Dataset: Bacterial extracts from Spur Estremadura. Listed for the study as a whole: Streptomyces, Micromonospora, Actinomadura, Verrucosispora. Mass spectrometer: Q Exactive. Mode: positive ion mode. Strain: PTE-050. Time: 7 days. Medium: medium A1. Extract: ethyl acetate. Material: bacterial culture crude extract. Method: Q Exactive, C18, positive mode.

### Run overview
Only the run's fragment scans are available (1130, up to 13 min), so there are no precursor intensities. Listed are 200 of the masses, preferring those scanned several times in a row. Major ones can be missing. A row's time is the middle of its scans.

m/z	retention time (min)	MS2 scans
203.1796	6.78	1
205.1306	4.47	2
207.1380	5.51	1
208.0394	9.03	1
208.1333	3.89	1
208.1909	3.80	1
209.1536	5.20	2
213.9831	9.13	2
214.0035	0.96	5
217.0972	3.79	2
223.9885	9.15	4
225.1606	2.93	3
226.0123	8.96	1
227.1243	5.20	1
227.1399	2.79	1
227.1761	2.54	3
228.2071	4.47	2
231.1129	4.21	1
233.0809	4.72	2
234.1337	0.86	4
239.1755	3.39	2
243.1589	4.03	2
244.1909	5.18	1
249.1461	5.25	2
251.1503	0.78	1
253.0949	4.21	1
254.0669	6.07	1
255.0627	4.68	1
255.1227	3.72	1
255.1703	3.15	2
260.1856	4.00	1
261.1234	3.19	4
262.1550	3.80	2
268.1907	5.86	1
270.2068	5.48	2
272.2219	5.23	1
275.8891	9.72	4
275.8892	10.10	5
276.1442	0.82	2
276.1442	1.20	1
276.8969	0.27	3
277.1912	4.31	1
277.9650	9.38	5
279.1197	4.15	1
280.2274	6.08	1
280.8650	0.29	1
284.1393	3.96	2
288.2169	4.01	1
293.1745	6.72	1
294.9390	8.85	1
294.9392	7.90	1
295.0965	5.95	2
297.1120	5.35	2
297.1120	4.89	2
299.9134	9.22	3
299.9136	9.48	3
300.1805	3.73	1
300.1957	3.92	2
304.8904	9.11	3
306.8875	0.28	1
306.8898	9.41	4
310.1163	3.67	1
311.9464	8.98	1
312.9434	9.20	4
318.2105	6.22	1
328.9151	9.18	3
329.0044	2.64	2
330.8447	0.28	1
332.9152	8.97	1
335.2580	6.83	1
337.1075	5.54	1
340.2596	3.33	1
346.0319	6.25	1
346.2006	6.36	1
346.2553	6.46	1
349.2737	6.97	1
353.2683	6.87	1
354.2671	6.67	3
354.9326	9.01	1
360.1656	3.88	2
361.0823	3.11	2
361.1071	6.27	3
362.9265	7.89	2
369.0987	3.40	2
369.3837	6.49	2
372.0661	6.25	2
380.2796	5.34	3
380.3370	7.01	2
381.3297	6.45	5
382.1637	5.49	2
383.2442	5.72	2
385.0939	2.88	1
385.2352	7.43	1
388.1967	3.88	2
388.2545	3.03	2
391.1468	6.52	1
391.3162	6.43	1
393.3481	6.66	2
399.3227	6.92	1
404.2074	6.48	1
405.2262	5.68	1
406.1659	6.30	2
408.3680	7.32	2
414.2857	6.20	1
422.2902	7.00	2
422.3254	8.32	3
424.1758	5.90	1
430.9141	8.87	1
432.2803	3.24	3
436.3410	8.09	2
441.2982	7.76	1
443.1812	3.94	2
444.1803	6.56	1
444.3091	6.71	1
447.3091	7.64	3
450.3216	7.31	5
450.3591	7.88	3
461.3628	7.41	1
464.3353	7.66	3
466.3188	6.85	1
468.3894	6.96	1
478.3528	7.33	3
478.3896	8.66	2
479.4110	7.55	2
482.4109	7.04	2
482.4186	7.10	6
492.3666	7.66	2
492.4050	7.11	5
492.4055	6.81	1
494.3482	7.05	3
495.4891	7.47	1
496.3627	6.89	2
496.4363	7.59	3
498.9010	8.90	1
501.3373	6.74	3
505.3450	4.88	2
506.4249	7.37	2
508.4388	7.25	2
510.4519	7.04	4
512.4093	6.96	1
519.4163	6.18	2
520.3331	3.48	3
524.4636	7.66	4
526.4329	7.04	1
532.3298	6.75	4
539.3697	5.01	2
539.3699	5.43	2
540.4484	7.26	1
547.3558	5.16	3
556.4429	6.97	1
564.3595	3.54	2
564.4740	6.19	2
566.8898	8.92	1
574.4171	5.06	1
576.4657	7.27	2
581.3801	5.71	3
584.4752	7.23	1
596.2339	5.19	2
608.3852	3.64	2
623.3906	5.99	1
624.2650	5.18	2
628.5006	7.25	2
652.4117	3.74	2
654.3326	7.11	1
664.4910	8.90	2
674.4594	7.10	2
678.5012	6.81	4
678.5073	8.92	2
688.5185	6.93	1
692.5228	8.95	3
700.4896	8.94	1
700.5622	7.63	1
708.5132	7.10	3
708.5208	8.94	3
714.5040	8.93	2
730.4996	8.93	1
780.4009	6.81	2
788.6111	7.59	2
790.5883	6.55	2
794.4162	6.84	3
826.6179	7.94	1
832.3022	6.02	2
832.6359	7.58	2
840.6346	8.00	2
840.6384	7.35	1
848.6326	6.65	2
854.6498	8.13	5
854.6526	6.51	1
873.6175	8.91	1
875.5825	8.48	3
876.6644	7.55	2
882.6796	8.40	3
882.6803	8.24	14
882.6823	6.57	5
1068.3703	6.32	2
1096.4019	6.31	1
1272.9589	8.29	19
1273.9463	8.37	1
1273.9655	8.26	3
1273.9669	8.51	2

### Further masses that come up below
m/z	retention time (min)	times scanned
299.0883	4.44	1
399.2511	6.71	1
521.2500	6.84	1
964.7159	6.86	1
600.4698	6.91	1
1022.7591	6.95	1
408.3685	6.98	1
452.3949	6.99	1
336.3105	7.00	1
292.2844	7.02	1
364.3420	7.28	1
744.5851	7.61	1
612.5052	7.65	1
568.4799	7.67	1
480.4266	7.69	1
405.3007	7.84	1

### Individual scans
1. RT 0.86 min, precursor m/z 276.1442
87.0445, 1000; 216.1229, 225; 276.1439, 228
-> [M+H]+ of C12H21NO6, probably 2-[bis(2-acetyloxyethyl)amino]ethyl acetate, CC(=O)OCCN(CCOC(C)=O)CCOC(C)=O. (p = 0.76). Likely class: Carboxylic acids and derivatives.
Peak assignments: 276.1439 C12H22NO6+ precursor | 216.1229 C10H18NO4+ (*CCN(CCOC(C)=O)CCOC(C)=O) | 87.0445 C4H7O2+ (*CCOC(C)=O)
Structure candidates for C12H21NO6 [M+H]+, most likely first: 76% 2-[bis(2-acetyloxyethyl)amino]ethyl acetate, CC(=O)OCCN(CCOC(C)=O)CCOC(C)=O | 24% not listed

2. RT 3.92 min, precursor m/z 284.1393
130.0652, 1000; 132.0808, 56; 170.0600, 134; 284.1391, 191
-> [M+H]+, C16H17N3O2, O=C1NC(Cc2c[nH]c3ccccc23)C(=O)N2CCCC12, cyclo(L-Trp-L-Pro) [level 2].
Peak assignments: 284.1391 C16H18N3O2+ precursor | 170.0600 C11H8NO+ | 132.0808 C9H10N+ (*Cc1c[nH]c2ccccc12) | 130.0652 C9H8N+ indolylmethyl (quinolinium)

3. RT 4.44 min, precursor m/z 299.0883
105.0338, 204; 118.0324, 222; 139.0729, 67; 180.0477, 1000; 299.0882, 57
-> Tentatively CCOC(=O)c1c(NC(=S)NC)sc2c1CCCC2 or a related isomer (C13H18N2O2S2, [M+H]+). (p = 0.50).
Peak assignments: 299.0882 C13H19N2O2S2+ precursor | 180.0477 C9H10NOS+ | 118.0324 C4H8NOS+ | 105.0338 C7H5O+
Structure candidates for C13H18N2O2S2 [M+H]+, most likely first: 34% CCOC(=O)c1c(NC(=S)NC)sc2c1CCCC2 | 66% not listed

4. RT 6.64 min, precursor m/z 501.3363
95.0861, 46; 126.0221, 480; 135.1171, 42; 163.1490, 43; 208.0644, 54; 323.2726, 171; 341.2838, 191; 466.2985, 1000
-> [M+NH4]+ of C26H45NO5S, probably Taurolithocholic acid, CC(CCC(=O)NCCS(=O)(=O)O)C1CCC2C3CCC4CC(O)CCC4(C)C3CCC12C. (p = 0.72). Likely class: Steroids and steroid derivatives.
Peak assignments: 466.2985 C26H44NO4S+ loss of H2O + NH3 | 341.2838 C24H37O+ | 323.2726 C24H35+ | 208.0644 C7H14NO4S+ (*C(C)CCC(=O)NCCS(=O)(=O)O) | 163.1490 C12H19+ | 135.1171 C10H15+ | 126.0221 C2H8NO3S+ | 95.0861 C7H11+
Structure candidates for C26H45NO5S [M+NH4]+, most likely first: 72% Taurolithocholic acid, CC(CCC(=O)NCCS(=O)(=O)O)C1CCC2C3CCC4CC(O)CCC4(C)C3CCC12C | 28% not listed

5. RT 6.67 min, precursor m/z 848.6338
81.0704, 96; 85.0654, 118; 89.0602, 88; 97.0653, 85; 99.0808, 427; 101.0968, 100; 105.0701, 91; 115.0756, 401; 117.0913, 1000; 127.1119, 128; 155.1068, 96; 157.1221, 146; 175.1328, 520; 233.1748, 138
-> Tentatively CC(O)COC(C)COC(C)COC(C)COC(C)COC(C)COC(C)COC(C)COC(C)COC(C)COC(C)COC(C)COC(C)COC(C)CO (C42H86O15, [M+NH4]+). (p = 0.52). Likely class: Organooxygen compounds.
Peak assignments: 233.1748 C12H25O4+ | 175.1328 C9H19O3+ | 157.1221 C9H17O2+ | 155.1068 C9H15O2+ | 127.1119 C8H15O+ | 117.0913 C6H13O2+ | 115.0756 C6H11O2+ | 105.0701 C8H9+ | 101.0968 C6H13O+ | 99.0808 C6H11O+ | 97.0653 C6H9O+ | 89.0602 C4H9O2+ | 85.0654 C5H9O+ | 81.0704 C6H9+
Structure candidates for C42H86O15 [M+NH4]+, most likely first: 52% CC(O)COC(C)COC(C)COC(C)COC(C)COC(C)COC(C)COC(C)COC(C)COC(C)COC(C)COC(C)COC(C)COC(C)CO | 8% OCCCOCCCOCCCOCCCOCCCOCCCOCCCOCCCOCCCOCCCOCCCOCCCOCCCOCCCO | 40% not listed

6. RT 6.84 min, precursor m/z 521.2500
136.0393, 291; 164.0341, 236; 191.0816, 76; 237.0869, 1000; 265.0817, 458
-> C26H36N2O9, seen as [M+H]+. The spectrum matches Antimycin A3, CCCCC1C(=O)OC(C)C(NC(=O)c2cccc(NC=O)c2O)C(=O)OC(C)C1OC(=O)CC(C)C (MSI level 2). Compound class: Benzene and substituted derivatives.
Peak assignments: 265.0817 C12H13N2O5+ | 237.0869 C11H13N2O4+ | 191.0816 C10H11N2O2+ | 164.0341 C8H6NO3+ (*C(=O)c1cccc(NC=O)c1O) | 136.0393 C7H6NO2+ (*c1cccc(NC=O)c1O)

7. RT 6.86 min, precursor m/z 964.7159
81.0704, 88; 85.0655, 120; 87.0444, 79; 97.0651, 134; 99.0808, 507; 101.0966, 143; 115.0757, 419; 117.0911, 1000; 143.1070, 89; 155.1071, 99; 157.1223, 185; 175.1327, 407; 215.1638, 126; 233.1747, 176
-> [M+NH4]+ of C48H98O17, probably CC(O)COC(C)COC(C)COC(C)COC(C)COC(C)COC(C)COC(C)COC(C)COC(C)COC(C)COC(C)COC(C)COC(C)COC(C)COC(C)CO. (p = 0.70). Likely class: Organooxygen compounds.
Peak assignments: 233.1747 C12H25O4+ | 215.1638 C12H23O3+ | 175.1327 C9H19O3+ | 157.1223 C9H17O2+ | 155.1071 C9H15O2+ | 143.1070 C8H15O2+ | 117.0911 C6H13O2+ | 115.0757 C6H11O2+ | 101.0966 C6H13O+ | 99.0808 C6H11O+ | 97.0651 C6H9O+ | 87.0444 C4H7O2+ | 85.0655 C5H9O+ | 81.0704 C6H9+
Structure candidates for C48H98O17 [M+NH4]+, most likely first: 70% CC(O)COC(C)COC(C)COC(C)COC(C)COC(C)COC(C)COC(C)COC(C)COC(C)COC(C)COC(C)COC(C)COC(C)COC(C)COC(C)CO | 9% OCCCOCCCOCCCOCCCOCCCOCCCOCCCOCCCOCCCOCCCOCCCOCCCOCCCOCCCOCCCOCCCO | 21% not listed

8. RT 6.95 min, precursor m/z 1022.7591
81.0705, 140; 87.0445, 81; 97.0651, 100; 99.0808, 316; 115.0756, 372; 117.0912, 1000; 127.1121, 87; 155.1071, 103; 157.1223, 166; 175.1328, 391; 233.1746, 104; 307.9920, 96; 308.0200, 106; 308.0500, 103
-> Tentatively CC(O)COC(C)COC(C)COC(C)COC(C)COC(C)COC(C)COC(C)COC(C)COC(C)COC(C)COC(C)COC(C)COC(C)COC(C)COC(C)COC(C)CO (C51H104O18, [M+NH4]+). (p = 0.58).
Peak assignments: 233.1746 C12H25O4+ | 175.1328 C9H19O3+ | 157.1223 C9H17O2+ | 155.1071 C9H15O2+ | 127.1121 C8H15O+ | 117.0912 C6H13O2+ | 115.0756 C6H11O2+ | 99.0808 C6H11O+ | 97.0651 C6H9O+ | 87.0445 C4H7O2+ | 81.0705 C6H9+
Structure candidates for C51H104O18 [M+NH4]+, most likely first: 58% CC(O)COC(C)COC(C)COC(C)COC(C)COC(C)COC(C)COC(C)COC(C)COC(C)COC(C)COC(C)COC(C)COC(C)COC(C)COC(C)COC(C)CO | 42% not listed

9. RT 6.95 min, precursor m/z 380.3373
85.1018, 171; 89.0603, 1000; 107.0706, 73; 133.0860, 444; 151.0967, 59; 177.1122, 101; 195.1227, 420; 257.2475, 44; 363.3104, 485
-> Likely 3,6,9,12-Tetraoxatetracosan-1-ol, CCCCCCCCCCCCOCCOCCOCCOCCO or a close isomer (C20H42O5, [M+NH4]+). (p = 0.73). Likely class: Organooxygen compounds.
Peak assignments: 363.3104 C20H43O5+ loss of NH3 | 195.1227 C8H19O5+ | 151.0967 C6H15O4+ | 107.0706 C4H11O3+ | 85.1018 C6H13+

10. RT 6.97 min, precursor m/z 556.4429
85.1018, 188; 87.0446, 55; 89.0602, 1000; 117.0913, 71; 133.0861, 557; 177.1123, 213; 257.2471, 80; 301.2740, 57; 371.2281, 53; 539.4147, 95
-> Tentatively Octaethylene glycol monododecyl ether, CCCCCCCCCCCCOCCOCCOCCOCCOCCOCCOCCOCCO or a related isomer (C28H58O9, [M+NH4]+). (p = 0.58). Likely class: Organooxygen compounds.
Peak assignments: 539.4147 C28H59O9+ loss of NH3 | 371.2281 C16H35O9+ | 301.2740 C18H37O3+ | 257.2471 C16H33O2+ | 177.1123 C8H17O4+ | 133.0861 C6H13O3+ | 117.0913 C6H13O2+ | 89.0602 C4H9O2+ | 87.0446 C4H7O2+ | 85.1018 C6H13+

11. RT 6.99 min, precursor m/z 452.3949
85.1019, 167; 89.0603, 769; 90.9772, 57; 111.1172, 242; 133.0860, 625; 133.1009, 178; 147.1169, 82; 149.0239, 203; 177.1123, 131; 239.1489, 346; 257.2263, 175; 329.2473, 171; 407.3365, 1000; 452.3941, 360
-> Tentatively CCCCCCCCCCCCCCOCCOCCOCCOCCOCCO or a related isomer (C24H50O6, [M+NH4]+). (p = 0.67). Likely class: Organooxygen compounds.
Peak assignments: 452.3941 C24H54NO6+ precursor | 407.3365 C22H47O6+ loss of C2H7N | 239.1489 C10H23O6+ | 147.1169 C11H15+ | 133.1009 C10H13+ | 111.1172 C8H15+ | 85.1019 C6H13+

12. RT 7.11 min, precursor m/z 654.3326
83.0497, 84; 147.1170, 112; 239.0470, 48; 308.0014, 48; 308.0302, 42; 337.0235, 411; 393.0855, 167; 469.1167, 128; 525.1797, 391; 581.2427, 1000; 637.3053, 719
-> Tentatively CC(C)(C)c1ccc(OP2(=O)OCC3(CO2)COP(=O)(Oc2ccc(C(C)(C)C)cc2C(C)(C)C)OC3)c(C(C)(C)C)c1 (C33H50O8P2, [M+NH4]+). (p = 0.66). Likely class: Organic phosphoric acids and derivatives.
Peak assignments: 637.3053 C33H51O8P2+ loss of NH3 | 581.2427 C29H43O8P2+ loss of C4H11N | 525.1797 C25H35O8P2+ | 469.1167 C21H27O8P2+ | 393.0855 C15H23O8P2+ | 337.0235 C11H15O8P2+ | 239.0470 C11H12O4P+ | 147.1170 C11H15+ | 83.0497 C5H7O+
Structure candidates for C33H50O8P2 [M+NH4]+, most likely first: 66% CC(C)(C)c1ccc(OP2(=O)OCC3(CO2)COP(=O)(Oc2ccc(C(C)(C)C)cc2C(C)(C)C)OC3)c(C(C)(C)C)c1 | 34% not listed

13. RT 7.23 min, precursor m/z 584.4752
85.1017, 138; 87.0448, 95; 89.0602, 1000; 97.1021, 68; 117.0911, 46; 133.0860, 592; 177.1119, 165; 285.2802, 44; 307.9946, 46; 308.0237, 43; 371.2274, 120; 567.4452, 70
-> Tentatively CCCCCCCCCCCCCCOCCOCCOCCOCCOCCOCCOCCOCCO or a related isomer (C30H62O9, [M+NH4]+). (p = 0.65).
Peak assignments: 371.2274 C16H35O9+ | 285.2802 C18H37O2+ | 177.1119 C8H17O4+ | 133.0860 C6H13O3+ | 117.0911 C6H13O2+ | 97.1021 C7H13+ | 89.0602 C4H9O2+ | 87.0448 C4H7O2+ | 85.1017 C6H13+

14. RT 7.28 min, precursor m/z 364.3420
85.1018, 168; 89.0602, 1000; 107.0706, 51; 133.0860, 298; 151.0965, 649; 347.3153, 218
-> Tentatively 2-[2-(2-tetradecoxyethoxy)ethoxy]ethanol, CCCCCCCCCCCCCCOCCOCCOCCO or a related isomer (C20H42O4, [M+NH4]+). (p = 0.61). Likely class: Organooxygen compounds.
Peak assignments: 347.3153 C20H43O4+ loss of NH3 | 151.0965 C6H15O4+ | 107.0706 C4H11O3+ | 85.1018 C6H13+

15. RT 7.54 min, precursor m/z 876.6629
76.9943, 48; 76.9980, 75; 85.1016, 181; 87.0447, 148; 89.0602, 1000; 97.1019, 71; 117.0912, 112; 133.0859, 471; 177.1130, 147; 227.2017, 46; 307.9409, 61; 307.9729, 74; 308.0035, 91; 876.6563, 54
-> Tentatively CCCCCCCCCCCCCCCCOCCOCCOCCOCCOCCOCCOCCOCCOCCOCCOCCOCCOCCOCCO or a related isomer (C44H90O15, [M+NH4]+). (p = 0.52). Likely class: Organooxygen compounds.
Peak assignments: 876.6563 C44H94NO15+ precursor | 227.2017 C14H27O2+ | 177.1130 C8H17O4+ | 133.0859 C6H13O3+ | 117.0912 C6H13O2+ | 97.1019 C7H13+ | 89.0602 C4H9O2+ | 87.0447 C4H7O2+ | 85.1016 C6H13+
Structure candidates for C44H90O15 [M+NH4]+, most likely first: 43% CCCCCCCCCCCCCCCCOCCOCCOCCOCCOCCOCCOCCOCCOCCOCCOCCOCCOCCOCCO | 57% not listed

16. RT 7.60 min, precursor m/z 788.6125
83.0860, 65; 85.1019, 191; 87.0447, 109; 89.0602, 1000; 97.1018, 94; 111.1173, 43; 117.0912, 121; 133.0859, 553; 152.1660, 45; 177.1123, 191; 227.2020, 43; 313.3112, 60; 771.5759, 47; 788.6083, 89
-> Tentatively CCCCCCCCCCCCCCCCOCCOCCOCCOCCOCCOCCOCCOCCOCCOCCOCCOCCO or a related isomer (C40H82O13, [M+NH4]+). (p = 0.52).
Peak assignments: 788.6083 C40H86NO13+ precursor | 313.3112 C20H41O2+ | 177.1123 C8H17O4+ | 133.0859 C6H13O3+ | 117.0912 C6H13O2+ | 111.1173 C8H15+ | 97.1018 C7H13+ | 89.0602 C4H9O2+ | 87.0447 C4H7O2+ | 85.1019 C6H13+ | 83.0860 C6H11+
Structure candidates for C40H82O13 [M+NH4]+, most likely first: 38% CCCCCCCCCCCCCCCCOCCOCCOCCOCCOCCOCCOCCOCCOCCOCCOCCOCCO | 5% CCCCCCCCC(CCCCCC)COCCOCCOCCOCCOCCOCCOCCOCCOCCOCCOCCOCCO | 4% CCCCCCCCCCCCC(CC)COCCOCCOCCOCCOCCOCCOCCOCCOCCOCCOCCOCCO | 53% not listed

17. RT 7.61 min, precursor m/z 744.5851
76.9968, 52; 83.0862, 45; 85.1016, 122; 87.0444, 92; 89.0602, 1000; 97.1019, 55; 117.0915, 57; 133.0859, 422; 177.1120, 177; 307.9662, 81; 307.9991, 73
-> Tentatively CCCCCCCCCCCCCCCCOCCOCCOCCOCCOCCOCCOCCOCCOCCOCCOCCO or a related isomer (C38H78O12, [M+NH4]+). (p = 0.62).
Peak assignments: 177.1120 C8H17O4+ | 133.0859 C6H13O3+ | 117.0915 C6H13O2+ | 97.1019 C7H13+ | 89.0602 C4H9O2+ | 87.0444 C4H7O2+ | 85.1016 C6H13+ | 83.0862 C6H11+

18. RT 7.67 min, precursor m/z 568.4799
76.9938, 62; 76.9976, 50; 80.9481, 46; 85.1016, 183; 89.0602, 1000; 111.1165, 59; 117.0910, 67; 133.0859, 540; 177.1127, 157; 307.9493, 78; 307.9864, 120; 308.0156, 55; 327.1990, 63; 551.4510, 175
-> Tentatively CCCCCCCCCCCCCCCCOCCOCCOCCOCCOCCOCCOCCO or a related isomer (C30H62O8, [M+NH4]+). (p = 0.67).
Peak assignments: 551.4510 C30H63O8+ loss of NH3 | 117.0910 C6H13O2+ | 111.1165 C8H15+ | 85.1016 C6H13+

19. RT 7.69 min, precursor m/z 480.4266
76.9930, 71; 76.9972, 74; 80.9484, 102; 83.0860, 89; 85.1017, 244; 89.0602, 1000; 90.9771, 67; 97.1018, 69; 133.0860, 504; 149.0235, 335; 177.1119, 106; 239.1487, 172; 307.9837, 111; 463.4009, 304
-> Tentatively 2-[2-[2-[2-(2-hexadecoxyethoxy)ethoxy]ethoxy]ethoxy]ethanol, CCCCCCCCCCCCCCCCOCCOCCOCCOCCOCCO or a related isomer (C26H54O6, [M+NH4]+). (p = 0.52). Likely class: Organooxygen compounds.
Peak assignments: 463.4009 C26H55O6+ loss of NH3 | 239.1487 C10H23O6+ | 97.1018 C7H13+ | 85.1017 C6H13+ | 83.0860 C6H11+
Structure candidates for C26H54O6 [M+NH4]+, most likely first: 43% 2-[2-[2-[2-(2-hexadecoxyethoxy)ethoxy]ethoxy]ethoxy]ethanol, CCCCCCCCCCCCCCCCOCCOCCOCCOCCOCCO | 57% not listed

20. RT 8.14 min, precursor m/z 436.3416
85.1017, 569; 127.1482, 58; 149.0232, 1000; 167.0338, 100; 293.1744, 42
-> Likely Diisononyl phthalate, CC(C)CCCCCCOC(=O)c1ccccc1C(=O)OCCCCCCC(C)C or a close isomer (C26H42O4, [M+NH4]+). (p = 0.75). Likely class: Benzene and substituted derivatives.
Peak assignments: 293.1744 C17H25O4+ | 167.0338 C8H7O4+ | 149.0232 C8H5O3+ | 127.1482 C9H19+ | 85.1017 C6H13+

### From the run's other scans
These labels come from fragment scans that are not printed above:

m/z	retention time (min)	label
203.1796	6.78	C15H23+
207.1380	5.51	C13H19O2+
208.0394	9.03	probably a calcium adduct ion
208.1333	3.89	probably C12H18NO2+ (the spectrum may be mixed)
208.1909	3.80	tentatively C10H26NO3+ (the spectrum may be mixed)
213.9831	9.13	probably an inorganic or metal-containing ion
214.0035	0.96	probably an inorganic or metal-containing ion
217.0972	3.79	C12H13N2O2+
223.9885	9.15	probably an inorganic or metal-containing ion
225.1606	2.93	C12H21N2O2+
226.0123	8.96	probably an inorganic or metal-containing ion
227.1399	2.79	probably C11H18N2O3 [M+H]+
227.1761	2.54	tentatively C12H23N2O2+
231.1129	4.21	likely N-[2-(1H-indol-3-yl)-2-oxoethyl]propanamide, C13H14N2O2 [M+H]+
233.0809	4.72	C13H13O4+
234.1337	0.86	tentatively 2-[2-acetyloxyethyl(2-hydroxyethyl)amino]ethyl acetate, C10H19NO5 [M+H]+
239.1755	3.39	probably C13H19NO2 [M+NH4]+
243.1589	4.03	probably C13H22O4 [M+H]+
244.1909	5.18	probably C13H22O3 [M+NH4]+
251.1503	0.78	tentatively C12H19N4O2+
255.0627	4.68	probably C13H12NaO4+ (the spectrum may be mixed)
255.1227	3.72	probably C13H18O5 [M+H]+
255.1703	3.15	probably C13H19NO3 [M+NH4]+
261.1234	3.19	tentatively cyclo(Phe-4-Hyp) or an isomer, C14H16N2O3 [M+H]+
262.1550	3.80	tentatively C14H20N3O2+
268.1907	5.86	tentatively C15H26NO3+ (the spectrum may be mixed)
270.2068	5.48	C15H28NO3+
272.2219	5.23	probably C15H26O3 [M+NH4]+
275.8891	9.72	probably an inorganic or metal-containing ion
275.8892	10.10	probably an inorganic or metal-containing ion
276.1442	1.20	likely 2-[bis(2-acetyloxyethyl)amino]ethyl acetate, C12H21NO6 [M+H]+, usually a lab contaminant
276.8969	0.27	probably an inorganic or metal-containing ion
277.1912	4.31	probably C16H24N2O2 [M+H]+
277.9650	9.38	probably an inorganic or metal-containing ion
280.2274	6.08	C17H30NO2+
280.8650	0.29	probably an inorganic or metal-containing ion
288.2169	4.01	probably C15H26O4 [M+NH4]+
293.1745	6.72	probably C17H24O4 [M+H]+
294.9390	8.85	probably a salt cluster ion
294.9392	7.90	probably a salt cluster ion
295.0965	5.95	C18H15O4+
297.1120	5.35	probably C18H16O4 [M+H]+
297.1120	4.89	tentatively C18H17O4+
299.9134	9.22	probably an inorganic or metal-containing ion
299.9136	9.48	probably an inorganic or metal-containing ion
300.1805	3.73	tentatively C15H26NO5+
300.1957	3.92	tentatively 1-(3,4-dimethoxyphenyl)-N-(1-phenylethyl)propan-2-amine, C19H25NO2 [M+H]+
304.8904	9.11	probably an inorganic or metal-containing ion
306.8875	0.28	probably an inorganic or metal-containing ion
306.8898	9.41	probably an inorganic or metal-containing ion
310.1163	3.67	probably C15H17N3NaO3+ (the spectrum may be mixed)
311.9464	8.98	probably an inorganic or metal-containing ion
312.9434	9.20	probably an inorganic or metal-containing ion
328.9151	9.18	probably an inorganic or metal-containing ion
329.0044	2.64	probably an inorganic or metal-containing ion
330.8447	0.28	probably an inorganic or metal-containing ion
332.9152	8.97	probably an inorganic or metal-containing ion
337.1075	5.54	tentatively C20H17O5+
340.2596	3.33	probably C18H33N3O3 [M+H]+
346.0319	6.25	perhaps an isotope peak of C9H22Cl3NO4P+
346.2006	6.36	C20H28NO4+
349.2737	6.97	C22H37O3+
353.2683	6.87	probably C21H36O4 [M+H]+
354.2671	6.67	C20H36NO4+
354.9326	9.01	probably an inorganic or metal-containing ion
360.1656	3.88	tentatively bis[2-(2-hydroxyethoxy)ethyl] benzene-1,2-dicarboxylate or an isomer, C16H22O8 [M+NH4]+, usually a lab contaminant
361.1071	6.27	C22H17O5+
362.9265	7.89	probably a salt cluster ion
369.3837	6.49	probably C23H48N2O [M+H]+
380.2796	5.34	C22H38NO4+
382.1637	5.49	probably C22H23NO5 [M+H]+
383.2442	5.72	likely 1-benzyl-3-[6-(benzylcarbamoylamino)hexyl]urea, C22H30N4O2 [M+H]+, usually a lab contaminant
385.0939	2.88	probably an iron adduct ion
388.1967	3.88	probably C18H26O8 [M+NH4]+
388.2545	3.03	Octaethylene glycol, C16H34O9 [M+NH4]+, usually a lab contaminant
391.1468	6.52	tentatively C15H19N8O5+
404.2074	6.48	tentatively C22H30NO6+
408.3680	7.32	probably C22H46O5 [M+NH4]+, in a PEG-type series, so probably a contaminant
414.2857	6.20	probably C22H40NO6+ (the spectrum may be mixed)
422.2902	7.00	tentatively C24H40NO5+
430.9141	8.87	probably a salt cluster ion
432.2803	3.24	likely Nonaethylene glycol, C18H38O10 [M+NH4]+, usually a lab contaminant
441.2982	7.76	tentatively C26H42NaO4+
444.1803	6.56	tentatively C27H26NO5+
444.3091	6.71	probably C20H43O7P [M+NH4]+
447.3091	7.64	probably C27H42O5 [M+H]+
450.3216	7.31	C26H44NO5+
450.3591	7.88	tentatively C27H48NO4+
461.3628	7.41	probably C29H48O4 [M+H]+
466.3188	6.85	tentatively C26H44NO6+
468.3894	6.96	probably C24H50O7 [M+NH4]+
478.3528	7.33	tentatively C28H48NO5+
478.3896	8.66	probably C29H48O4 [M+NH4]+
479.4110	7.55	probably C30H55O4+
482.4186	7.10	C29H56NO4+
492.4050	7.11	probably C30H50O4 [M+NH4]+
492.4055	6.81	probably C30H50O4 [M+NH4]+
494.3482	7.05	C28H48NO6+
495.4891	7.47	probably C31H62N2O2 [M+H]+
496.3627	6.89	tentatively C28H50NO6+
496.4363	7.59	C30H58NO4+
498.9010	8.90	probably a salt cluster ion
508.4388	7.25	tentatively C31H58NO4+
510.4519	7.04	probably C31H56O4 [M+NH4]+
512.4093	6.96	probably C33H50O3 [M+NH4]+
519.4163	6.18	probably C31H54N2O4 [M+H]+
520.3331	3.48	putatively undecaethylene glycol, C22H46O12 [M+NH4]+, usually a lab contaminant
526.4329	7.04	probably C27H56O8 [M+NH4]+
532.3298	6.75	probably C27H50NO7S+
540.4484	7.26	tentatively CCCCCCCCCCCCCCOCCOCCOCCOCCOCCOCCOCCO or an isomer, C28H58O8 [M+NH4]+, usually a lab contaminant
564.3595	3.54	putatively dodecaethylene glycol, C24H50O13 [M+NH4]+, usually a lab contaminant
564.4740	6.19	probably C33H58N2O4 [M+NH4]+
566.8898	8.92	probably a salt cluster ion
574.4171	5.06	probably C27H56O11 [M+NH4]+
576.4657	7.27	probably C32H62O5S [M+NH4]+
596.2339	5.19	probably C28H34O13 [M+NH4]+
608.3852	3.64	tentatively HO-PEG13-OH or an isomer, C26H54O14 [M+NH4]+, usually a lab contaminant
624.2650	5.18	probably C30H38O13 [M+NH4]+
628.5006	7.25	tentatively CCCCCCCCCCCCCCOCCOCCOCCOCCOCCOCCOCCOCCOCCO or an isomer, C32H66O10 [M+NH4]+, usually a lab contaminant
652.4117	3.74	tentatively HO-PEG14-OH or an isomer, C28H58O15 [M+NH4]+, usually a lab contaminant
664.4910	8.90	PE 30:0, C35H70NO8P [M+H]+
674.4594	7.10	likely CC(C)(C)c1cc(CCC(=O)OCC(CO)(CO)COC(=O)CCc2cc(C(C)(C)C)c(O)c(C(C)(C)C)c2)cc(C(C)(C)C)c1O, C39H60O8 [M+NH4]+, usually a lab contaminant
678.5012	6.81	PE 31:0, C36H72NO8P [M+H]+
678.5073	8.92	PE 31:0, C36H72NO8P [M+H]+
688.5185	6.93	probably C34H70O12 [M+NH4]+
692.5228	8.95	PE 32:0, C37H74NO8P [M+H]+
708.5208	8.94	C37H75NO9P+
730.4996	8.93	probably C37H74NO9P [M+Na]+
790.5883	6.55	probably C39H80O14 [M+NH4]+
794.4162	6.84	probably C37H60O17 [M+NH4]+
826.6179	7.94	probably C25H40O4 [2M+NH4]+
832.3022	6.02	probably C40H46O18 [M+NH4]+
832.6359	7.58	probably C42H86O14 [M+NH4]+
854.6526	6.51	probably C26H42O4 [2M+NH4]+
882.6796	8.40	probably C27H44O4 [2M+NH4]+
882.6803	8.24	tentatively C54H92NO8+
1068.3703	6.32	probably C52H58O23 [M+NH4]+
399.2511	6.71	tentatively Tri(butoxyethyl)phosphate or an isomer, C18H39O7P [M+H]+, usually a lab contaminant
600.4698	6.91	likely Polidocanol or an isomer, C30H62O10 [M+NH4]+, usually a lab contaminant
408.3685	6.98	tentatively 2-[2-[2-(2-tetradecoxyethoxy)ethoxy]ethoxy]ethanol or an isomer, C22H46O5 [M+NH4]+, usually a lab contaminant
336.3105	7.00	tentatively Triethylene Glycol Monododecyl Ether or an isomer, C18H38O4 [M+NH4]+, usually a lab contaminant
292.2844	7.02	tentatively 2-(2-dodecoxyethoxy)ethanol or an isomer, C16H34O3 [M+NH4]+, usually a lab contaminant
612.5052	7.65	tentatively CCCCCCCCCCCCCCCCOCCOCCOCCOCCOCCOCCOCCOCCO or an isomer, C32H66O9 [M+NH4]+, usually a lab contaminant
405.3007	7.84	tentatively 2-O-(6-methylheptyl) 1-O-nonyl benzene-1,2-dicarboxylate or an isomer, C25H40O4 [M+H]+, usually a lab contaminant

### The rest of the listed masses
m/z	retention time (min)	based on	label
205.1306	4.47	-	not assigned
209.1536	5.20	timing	probably [M+H-H2O]+ of the molecule that gives 244.1909 (C13H22O3)
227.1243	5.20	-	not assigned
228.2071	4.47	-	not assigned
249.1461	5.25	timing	probably [M+Na]+ of the molecule that gives 244.1909 (C13H22O3)
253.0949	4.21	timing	probably [M+Na]+ of the molecule that gives 231.1129 (likely N-[2-(1H-indol-3-yl)-2-oxoethyl]propanamide)
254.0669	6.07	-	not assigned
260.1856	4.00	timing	probably [M+NH4]+ of the molecule that gives 243.1589 (C13H22O4)
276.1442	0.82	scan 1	likely 2-[bis(2-acetyloxyethyl)amino]ethyl acetate, C12H21NO6 [M+H]+, usually a lab contaminant
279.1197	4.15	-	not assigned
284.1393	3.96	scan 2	putatively cyclo(L-Trp-L-Pro), C16H17N3O2 [M+H]+
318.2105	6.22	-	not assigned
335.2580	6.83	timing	probably [M+H-H2O]+ of the molecule that gives 353.2683 (C21H36O4)
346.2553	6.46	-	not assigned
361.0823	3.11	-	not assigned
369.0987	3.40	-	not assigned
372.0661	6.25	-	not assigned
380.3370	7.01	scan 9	likely 3,6,9,12-Tetraoxatetracosan-1-ol or an isomer, C20H42O5 [M+NH4]+, usually a lab contaminant
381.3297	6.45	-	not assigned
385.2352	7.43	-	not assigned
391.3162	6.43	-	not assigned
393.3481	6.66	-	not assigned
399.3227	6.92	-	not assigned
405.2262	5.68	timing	probably [M+Na]+ of the molecule that gives 383.2442 (C22H30N4O2), usually a lab contaminant
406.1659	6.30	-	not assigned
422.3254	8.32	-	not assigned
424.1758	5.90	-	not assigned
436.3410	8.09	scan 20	likely Diisononyl phthalate or an isomer, C26H42O4 [M+NH4]+, usually a lab contaminant
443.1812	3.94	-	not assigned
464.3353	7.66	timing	probably [M+NH4]+ of the molecule that gives 447.3091 (C27H42O5)
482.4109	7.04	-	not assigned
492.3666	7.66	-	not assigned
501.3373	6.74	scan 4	likely Taurolithocholic acid, C26H45NO5S [M+NH4]+
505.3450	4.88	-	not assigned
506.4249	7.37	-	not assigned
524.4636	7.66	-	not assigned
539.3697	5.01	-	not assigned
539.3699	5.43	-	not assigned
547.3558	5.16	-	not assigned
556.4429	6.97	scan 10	tentatively Octaethylene glycol monododecyl ether or an isomer, C28H58O9 [M+NH4]+, usually a lab contaminant
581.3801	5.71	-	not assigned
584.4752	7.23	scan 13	tentatively CCCCCCCCCCCCCCOCCOCCOCCOCCOCCOCCOCCOCCO or an isomer, C30H62O9 [M+NH4]+, usually a lab contaminant
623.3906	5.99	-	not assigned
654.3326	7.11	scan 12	tentatively CC(C)(C)c1ccc(OP2(=O)OCC3(CO2)COP(=O)(Oc2ccc(C(C)(C)C)cc2C(C)(C)C)OC3)c(C(C)(C)C)c1, C33H50O8P2 [M+NH4]+, usually a lab contaminant
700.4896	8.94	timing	probably [M+Na]+ of the molecule that gives 678.5073 (PE 31:0)
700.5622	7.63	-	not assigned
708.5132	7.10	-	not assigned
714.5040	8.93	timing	probably [M+Na]+ of the molecule that gives 692.5228 (PE 32:0)
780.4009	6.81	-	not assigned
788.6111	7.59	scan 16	tentatively CCCCCCCCCCCCCCCCOCCOCCOCCOCCOCCOCCOCCOCCOCCOCCOCCOCCO or an isomer, C40H82O13 [M+NH4]+, usually a lab contaminant
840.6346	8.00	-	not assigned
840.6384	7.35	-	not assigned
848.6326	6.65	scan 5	tentatively CC(O)COC(C)COC(C)COC(C)COC(C)COC(C)COC(C)COC(C)COC(C)COC(C)COC(C)COC(C)COC(C)COC(C)CO, C42H86O15 [M+NH4]+, usually a lab contaminant
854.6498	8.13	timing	probably [2M+NH4]+ of the molecule that gives 436.3410 (likely Diisononyl phthalate or an isomer), usually a lab contaminant
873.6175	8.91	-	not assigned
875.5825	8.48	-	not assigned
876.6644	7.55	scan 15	tentatively CCCCCCCCCCCCCCCCOCCOCCOCCOCCOCCOCCOCCOCCOCCOCCOCCOCCOCCOCCO or an isomer, C44H90O15 [M+NH4]+, usually a lab contaminant
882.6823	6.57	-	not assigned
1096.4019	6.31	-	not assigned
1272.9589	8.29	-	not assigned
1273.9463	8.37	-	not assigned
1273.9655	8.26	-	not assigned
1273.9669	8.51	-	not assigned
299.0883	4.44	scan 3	tentatively CCOC(=O)c1c(NC(=S)NC)sc2c1CCCC2 or an isomer, C13H18N2O2S2 [M+H]+
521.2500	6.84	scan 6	putatively Antimycin A3, C26H36N2O9 [M+H]+
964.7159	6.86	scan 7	likely CC(O)COC(C)COC(C)COC(C)COC(C)COC(C)COC(C)COC(C)COC(C)COC(C)COC(C)COC(C)COC(C)COC(C)COC(C)COC(C)CO, C48H98O17 [M+NH4]+, usually a lab contaminant
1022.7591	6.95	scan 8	tentatively CC(O)COC(C)COC(C)COC(C)COC(C)COC(C)COC(C)COC(C)COC(C)COC(C)COC(C)COC(C)COC(C)COC(C)COC(C)COC(C)COC(C)CO, C51H104O18 [M+NH4]+, usually a lab contaminant
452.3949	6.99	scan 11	tentatively CCCCCCCCCCCCCCOCCOCCOCCOCCOCCO or an isomer, C24H50O6 [M+NH4]+, usually a lab contaminant
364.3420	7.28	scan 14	tentatively 2-[2-(2-tetradecoxyethoxy)ethoxy]ethanol or an isomer, C20H42O4 [M+NH4]+, usually a lab contaminant
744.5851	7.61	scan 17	tentatively CCCCCCCCCCCCCCCCOCCOCCOCCOCCOCCOCCOCCOCCOCCOCCOCCO or an isomer, C38H78O12 [M+NH4]+, usually a lab contaminant
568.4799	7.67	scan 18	tentatively CCCCCCCCCCCCCCCCOCCOCCOCCOCCOCCOCCOCCO or an isomer, C30H62O8 [M+NH4]+, usually a lab contaminant
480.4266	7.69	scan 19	tentatively 2-[2-[2-[2-(2-hexadecoxyethoxy)ethoxy]ethoxy]ethoxy]ethanol or an isomer, C26H54O6 [M+NH4]+, usually a lab contaminant

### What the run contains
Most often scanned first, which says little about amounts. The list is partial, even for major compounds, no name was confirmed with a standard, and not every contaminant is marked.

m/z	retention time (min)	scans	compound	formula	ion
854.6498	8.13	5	likely Diisononyl phthalate or an isomer, usually a lab contaminant	C26H42O4	probably [2M+NH4]+
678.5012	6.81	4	PE 31:0	C36H72NO8P	[M+H]+
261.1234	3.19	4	tentatively cyclo(Phe-4-Hyp) or an isomer	C14H16N2O3	[M+H]+
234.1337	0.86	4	tentatively 2-[2-acetyloxyethyl(2-hydroxyethyl)amino]ethyl acetate	C10H19NO5	[M+H]+
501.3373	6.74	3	likely Taurolithocholic acid	C26H45NO5S	[M+NH4]+
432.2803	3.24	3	likely Nonaethylene glycol, usually a lab contaminant	C18H38O10	[M+NH4]+
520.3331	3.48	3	putatively undecaethylene glycol, usually a lab contaminant	C22H46O12	[M+NH4]+
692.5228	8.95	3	PE 32:0	C37H74NO8P	[M+H]+
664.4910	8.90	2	PE 30:0	C35H70NO8P	[M+H]+
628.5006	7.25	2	tentatively CCCCCCCCCCCCCCOCCOCCOCCOCCOCCOCCOCCOCCOCCO or an isomer, usually a lab contaminant	C32H66O10	[M+NH4]+
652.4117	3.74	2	tentatively HO-PEG14-OH or an isomer, usually a lab contaminant	C28H58O15	[M+NH4]+
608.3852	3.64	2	tentatively HO-PEG13-OH or an isomer, usually a lab contaminant	C26H54O14	[M+NH4]+
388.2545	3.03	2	Octaethylene glycol, usually a lab contaminant	C16H34O9	[M+NH4]+
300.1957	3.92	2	tentatively 1-(3,4-dimethoxyphenyl)-N-(1-phenylethyl)propan-2-amine	C19H25NO2	[M+H]+
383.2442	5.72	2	likely 1-benzyl-3-[6-(benzylcarbamoylamino)hexyl]urea, usually a lab contaminant	C22H30N4O2	[M+H]+
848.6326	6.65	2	tentatively CC(O)COC(C)COC(C)COC(C)COC(C)COC(C)COC(C)COC(C)COC(C)COC(C)COC(C)COC(C)COC(C)COC(C)CO, usually a lab contaminant	C42H86O15	[M+NH4]+
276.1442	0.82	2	likely 2-[bis(2-acetyloxyethyl)amino]ethyl acetate, usually a lab contaminant	C12H21NO6	[M+H]+
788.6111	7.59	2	tentatively CCCCCCCCCCCCCCCCOCCOCCOCCOCCOCCOCCOCCOCCOCCOCCOCCOCCO or an isomer, usually a lab contaminant	C40H82O13	[M+NH4]+
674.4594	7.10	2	likely CC(C)(C)c1cc(CCC(=O)OCC(CO)(CO)COC(=O)CCc2cc(C(C)(C)C)c(O)c(C(C)(C)C)c2)cc(C(C)(C)C)c1O, usually a lab contaminant	C39H60O8	[M+NH4]+
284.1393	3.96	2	putatively cyclo(L-Trp-L-Pro)	C16H17N3O2	[M+H]+
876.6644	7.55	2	tentatively CCCCCCCCCCCCCCCCOCCOCCOCCOCCOCCOCCOCCOCCOCCOCCOCCOCCOCCOCCO or an isomer, usually a lab contaminant	C44H90O15	[M+NH4]+
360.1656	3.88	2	tentatively bis[2-(2-hydroxyethoxy)ethyl] benzene-1,2-dicarboxylate or an isomer, usually a lab contaminant	C16H22O8	[M+NH4]+
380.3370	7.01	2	likely 3,6,9,12-Tetraoxatetracosan-1-ol or an isomer, usually a lab contaminant	C20H42O5	[M+NH4]+
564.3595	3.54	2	putatively dodecaethylene glycol, usually a lab contaminant	C24H50O13	[M+NH4]+
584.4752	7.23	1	tentatively CCCCCCCCCCCCCCOCCOCCOCCOCCOCCOCCOCCOCCO or an isomer, usually a lab contaminant	C30H62O9	[M+NH4]+
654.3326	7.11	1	tentatively CC(C)(C)c1ccc(OP2(=O)OCC3(CO2)COP(=O)(Oc2ccc(C(C)(C)C)cc2C(C)(C)C)OC3)c(C(C)(C)C)c1, usually a lab contaminant	C33H50O8P2	[M+NH4]+
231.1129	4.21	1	likely N-[2-(1H-indol-3-yl)-2-oxoethyl]propanamide	C13H14N2O2	[M+H]+
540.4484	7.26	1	tentatively CCCCCCCCCCCCCCOCCOCCOCCOCCOCCOCCOCCO or an isomer, usually a lab contaminant	C28H58O8	[M+NH4]+
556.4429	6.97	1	tentatively Octaethylene glycol monododecyl ether or an isomer, usually a lab contaminant	C28H58O9	[M+NH4]+
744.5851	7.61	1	tentatively CCCCCCCCCCCCCCCCOCCOCCOCCOCCOCCOCCOCCOCCOCCOCCOCCO or an isomer, usually a lab contaminant	C38H78O12	[M+NH4]+
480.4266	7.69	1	tentatively 2-[2-[2-[2-(2-hexadecoxyethoxy)ethoxy]ethoxy]ethoxy]ethanol or an isomer, usually a lab contaminant	C26H54O6	[M+NH4]+
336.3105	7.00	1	tentatively Triethylene Glycol Monododecyl Ether or an isomer, usually a lab contaminant	C18H38O4	[M+NH4]+
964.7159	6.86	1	likely CC(O)COC(C)COC(C)COC(C)COC(C)COC(C)COC(C)COC(C)COC(C)COC(C)COC(C)COC(C)COC(C)COC(C)COC(C)COC(C)CO, usually a lab contaminant	C48H98O17	[M+NH4]+
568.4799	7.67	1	tentatively CCCCCCCCCCCCCCCCOCCOCCOCCOCCOCCOCCOCCO or an isomer, usually a lab contaminant	C30H62O8	[M+NH4]+
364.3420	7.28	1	tentatively 2-[2-(2-tetradecoxyethoxy)ethoxy]ethanol or an isomer, usually a lab contaminant	C20H42O4	[M+NH4]+
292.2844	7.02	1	tentatively 2-(2-dodecoxyethoxy)ethanol or an isomer, usually a lab contaminant	C16H34O3	[M+NH4]+
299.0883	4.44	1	tentatively CCOC(=O)c1c(NC(=S)NC)sc2c1CCCC2 or an isomer	C13H18N2O2S2	[M+H]+
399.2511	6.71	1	tentatively Tri(butoxyethyl)phosphate or an isomer, usually a lab contaminant	C18H39O7P	[M+H]+
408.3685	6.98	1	tentatively 2-[2-[2-(2-tetradecoxyethoxy)ethoxy]ethoxy]ethanol or an isomer, usually a lab contaminant	C22H46O5	[M+NH4]+
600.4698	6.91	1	likely Polidocanol or an isomer, usually a lab contaminant	C30H62O10	[M+NH4]+
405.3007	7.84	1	tentatively 2-O-(6-methylheptyl) 1-O-nonyl benzene-1,2-dicarboxylate or an isomer, usually a lab contaminant	C25H40O4	[M+H]+
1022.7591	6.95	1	tentatively CC(O)COC(C)COC(C)COC(C)COC(C)COC(C)COC(C)COC(C)COC(C)COC(C)COC(C)COC(C)COC(C)COC(C)COC(C)COC(C)COC(C)CO, usually a lab contaminant	C51H104O18	[M+NH4]+
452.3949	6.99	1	tentatively CCCCCCCCCCCCCCOCCOCCOCCOCCOCCO or an isomer, usually a lab contaminant	C24H50O6	[M+NH4]+
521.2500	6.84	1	putatively Antimycin A3	C26H36N2O9	[M+H]+
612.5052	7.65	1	tentatively CCCCCCCCCCCCCCCCOCCOCCOCCOCCOCCOCCOCCOCCO or an isomer, usually a lab contaminant	C32H66O9	[M+NH4]+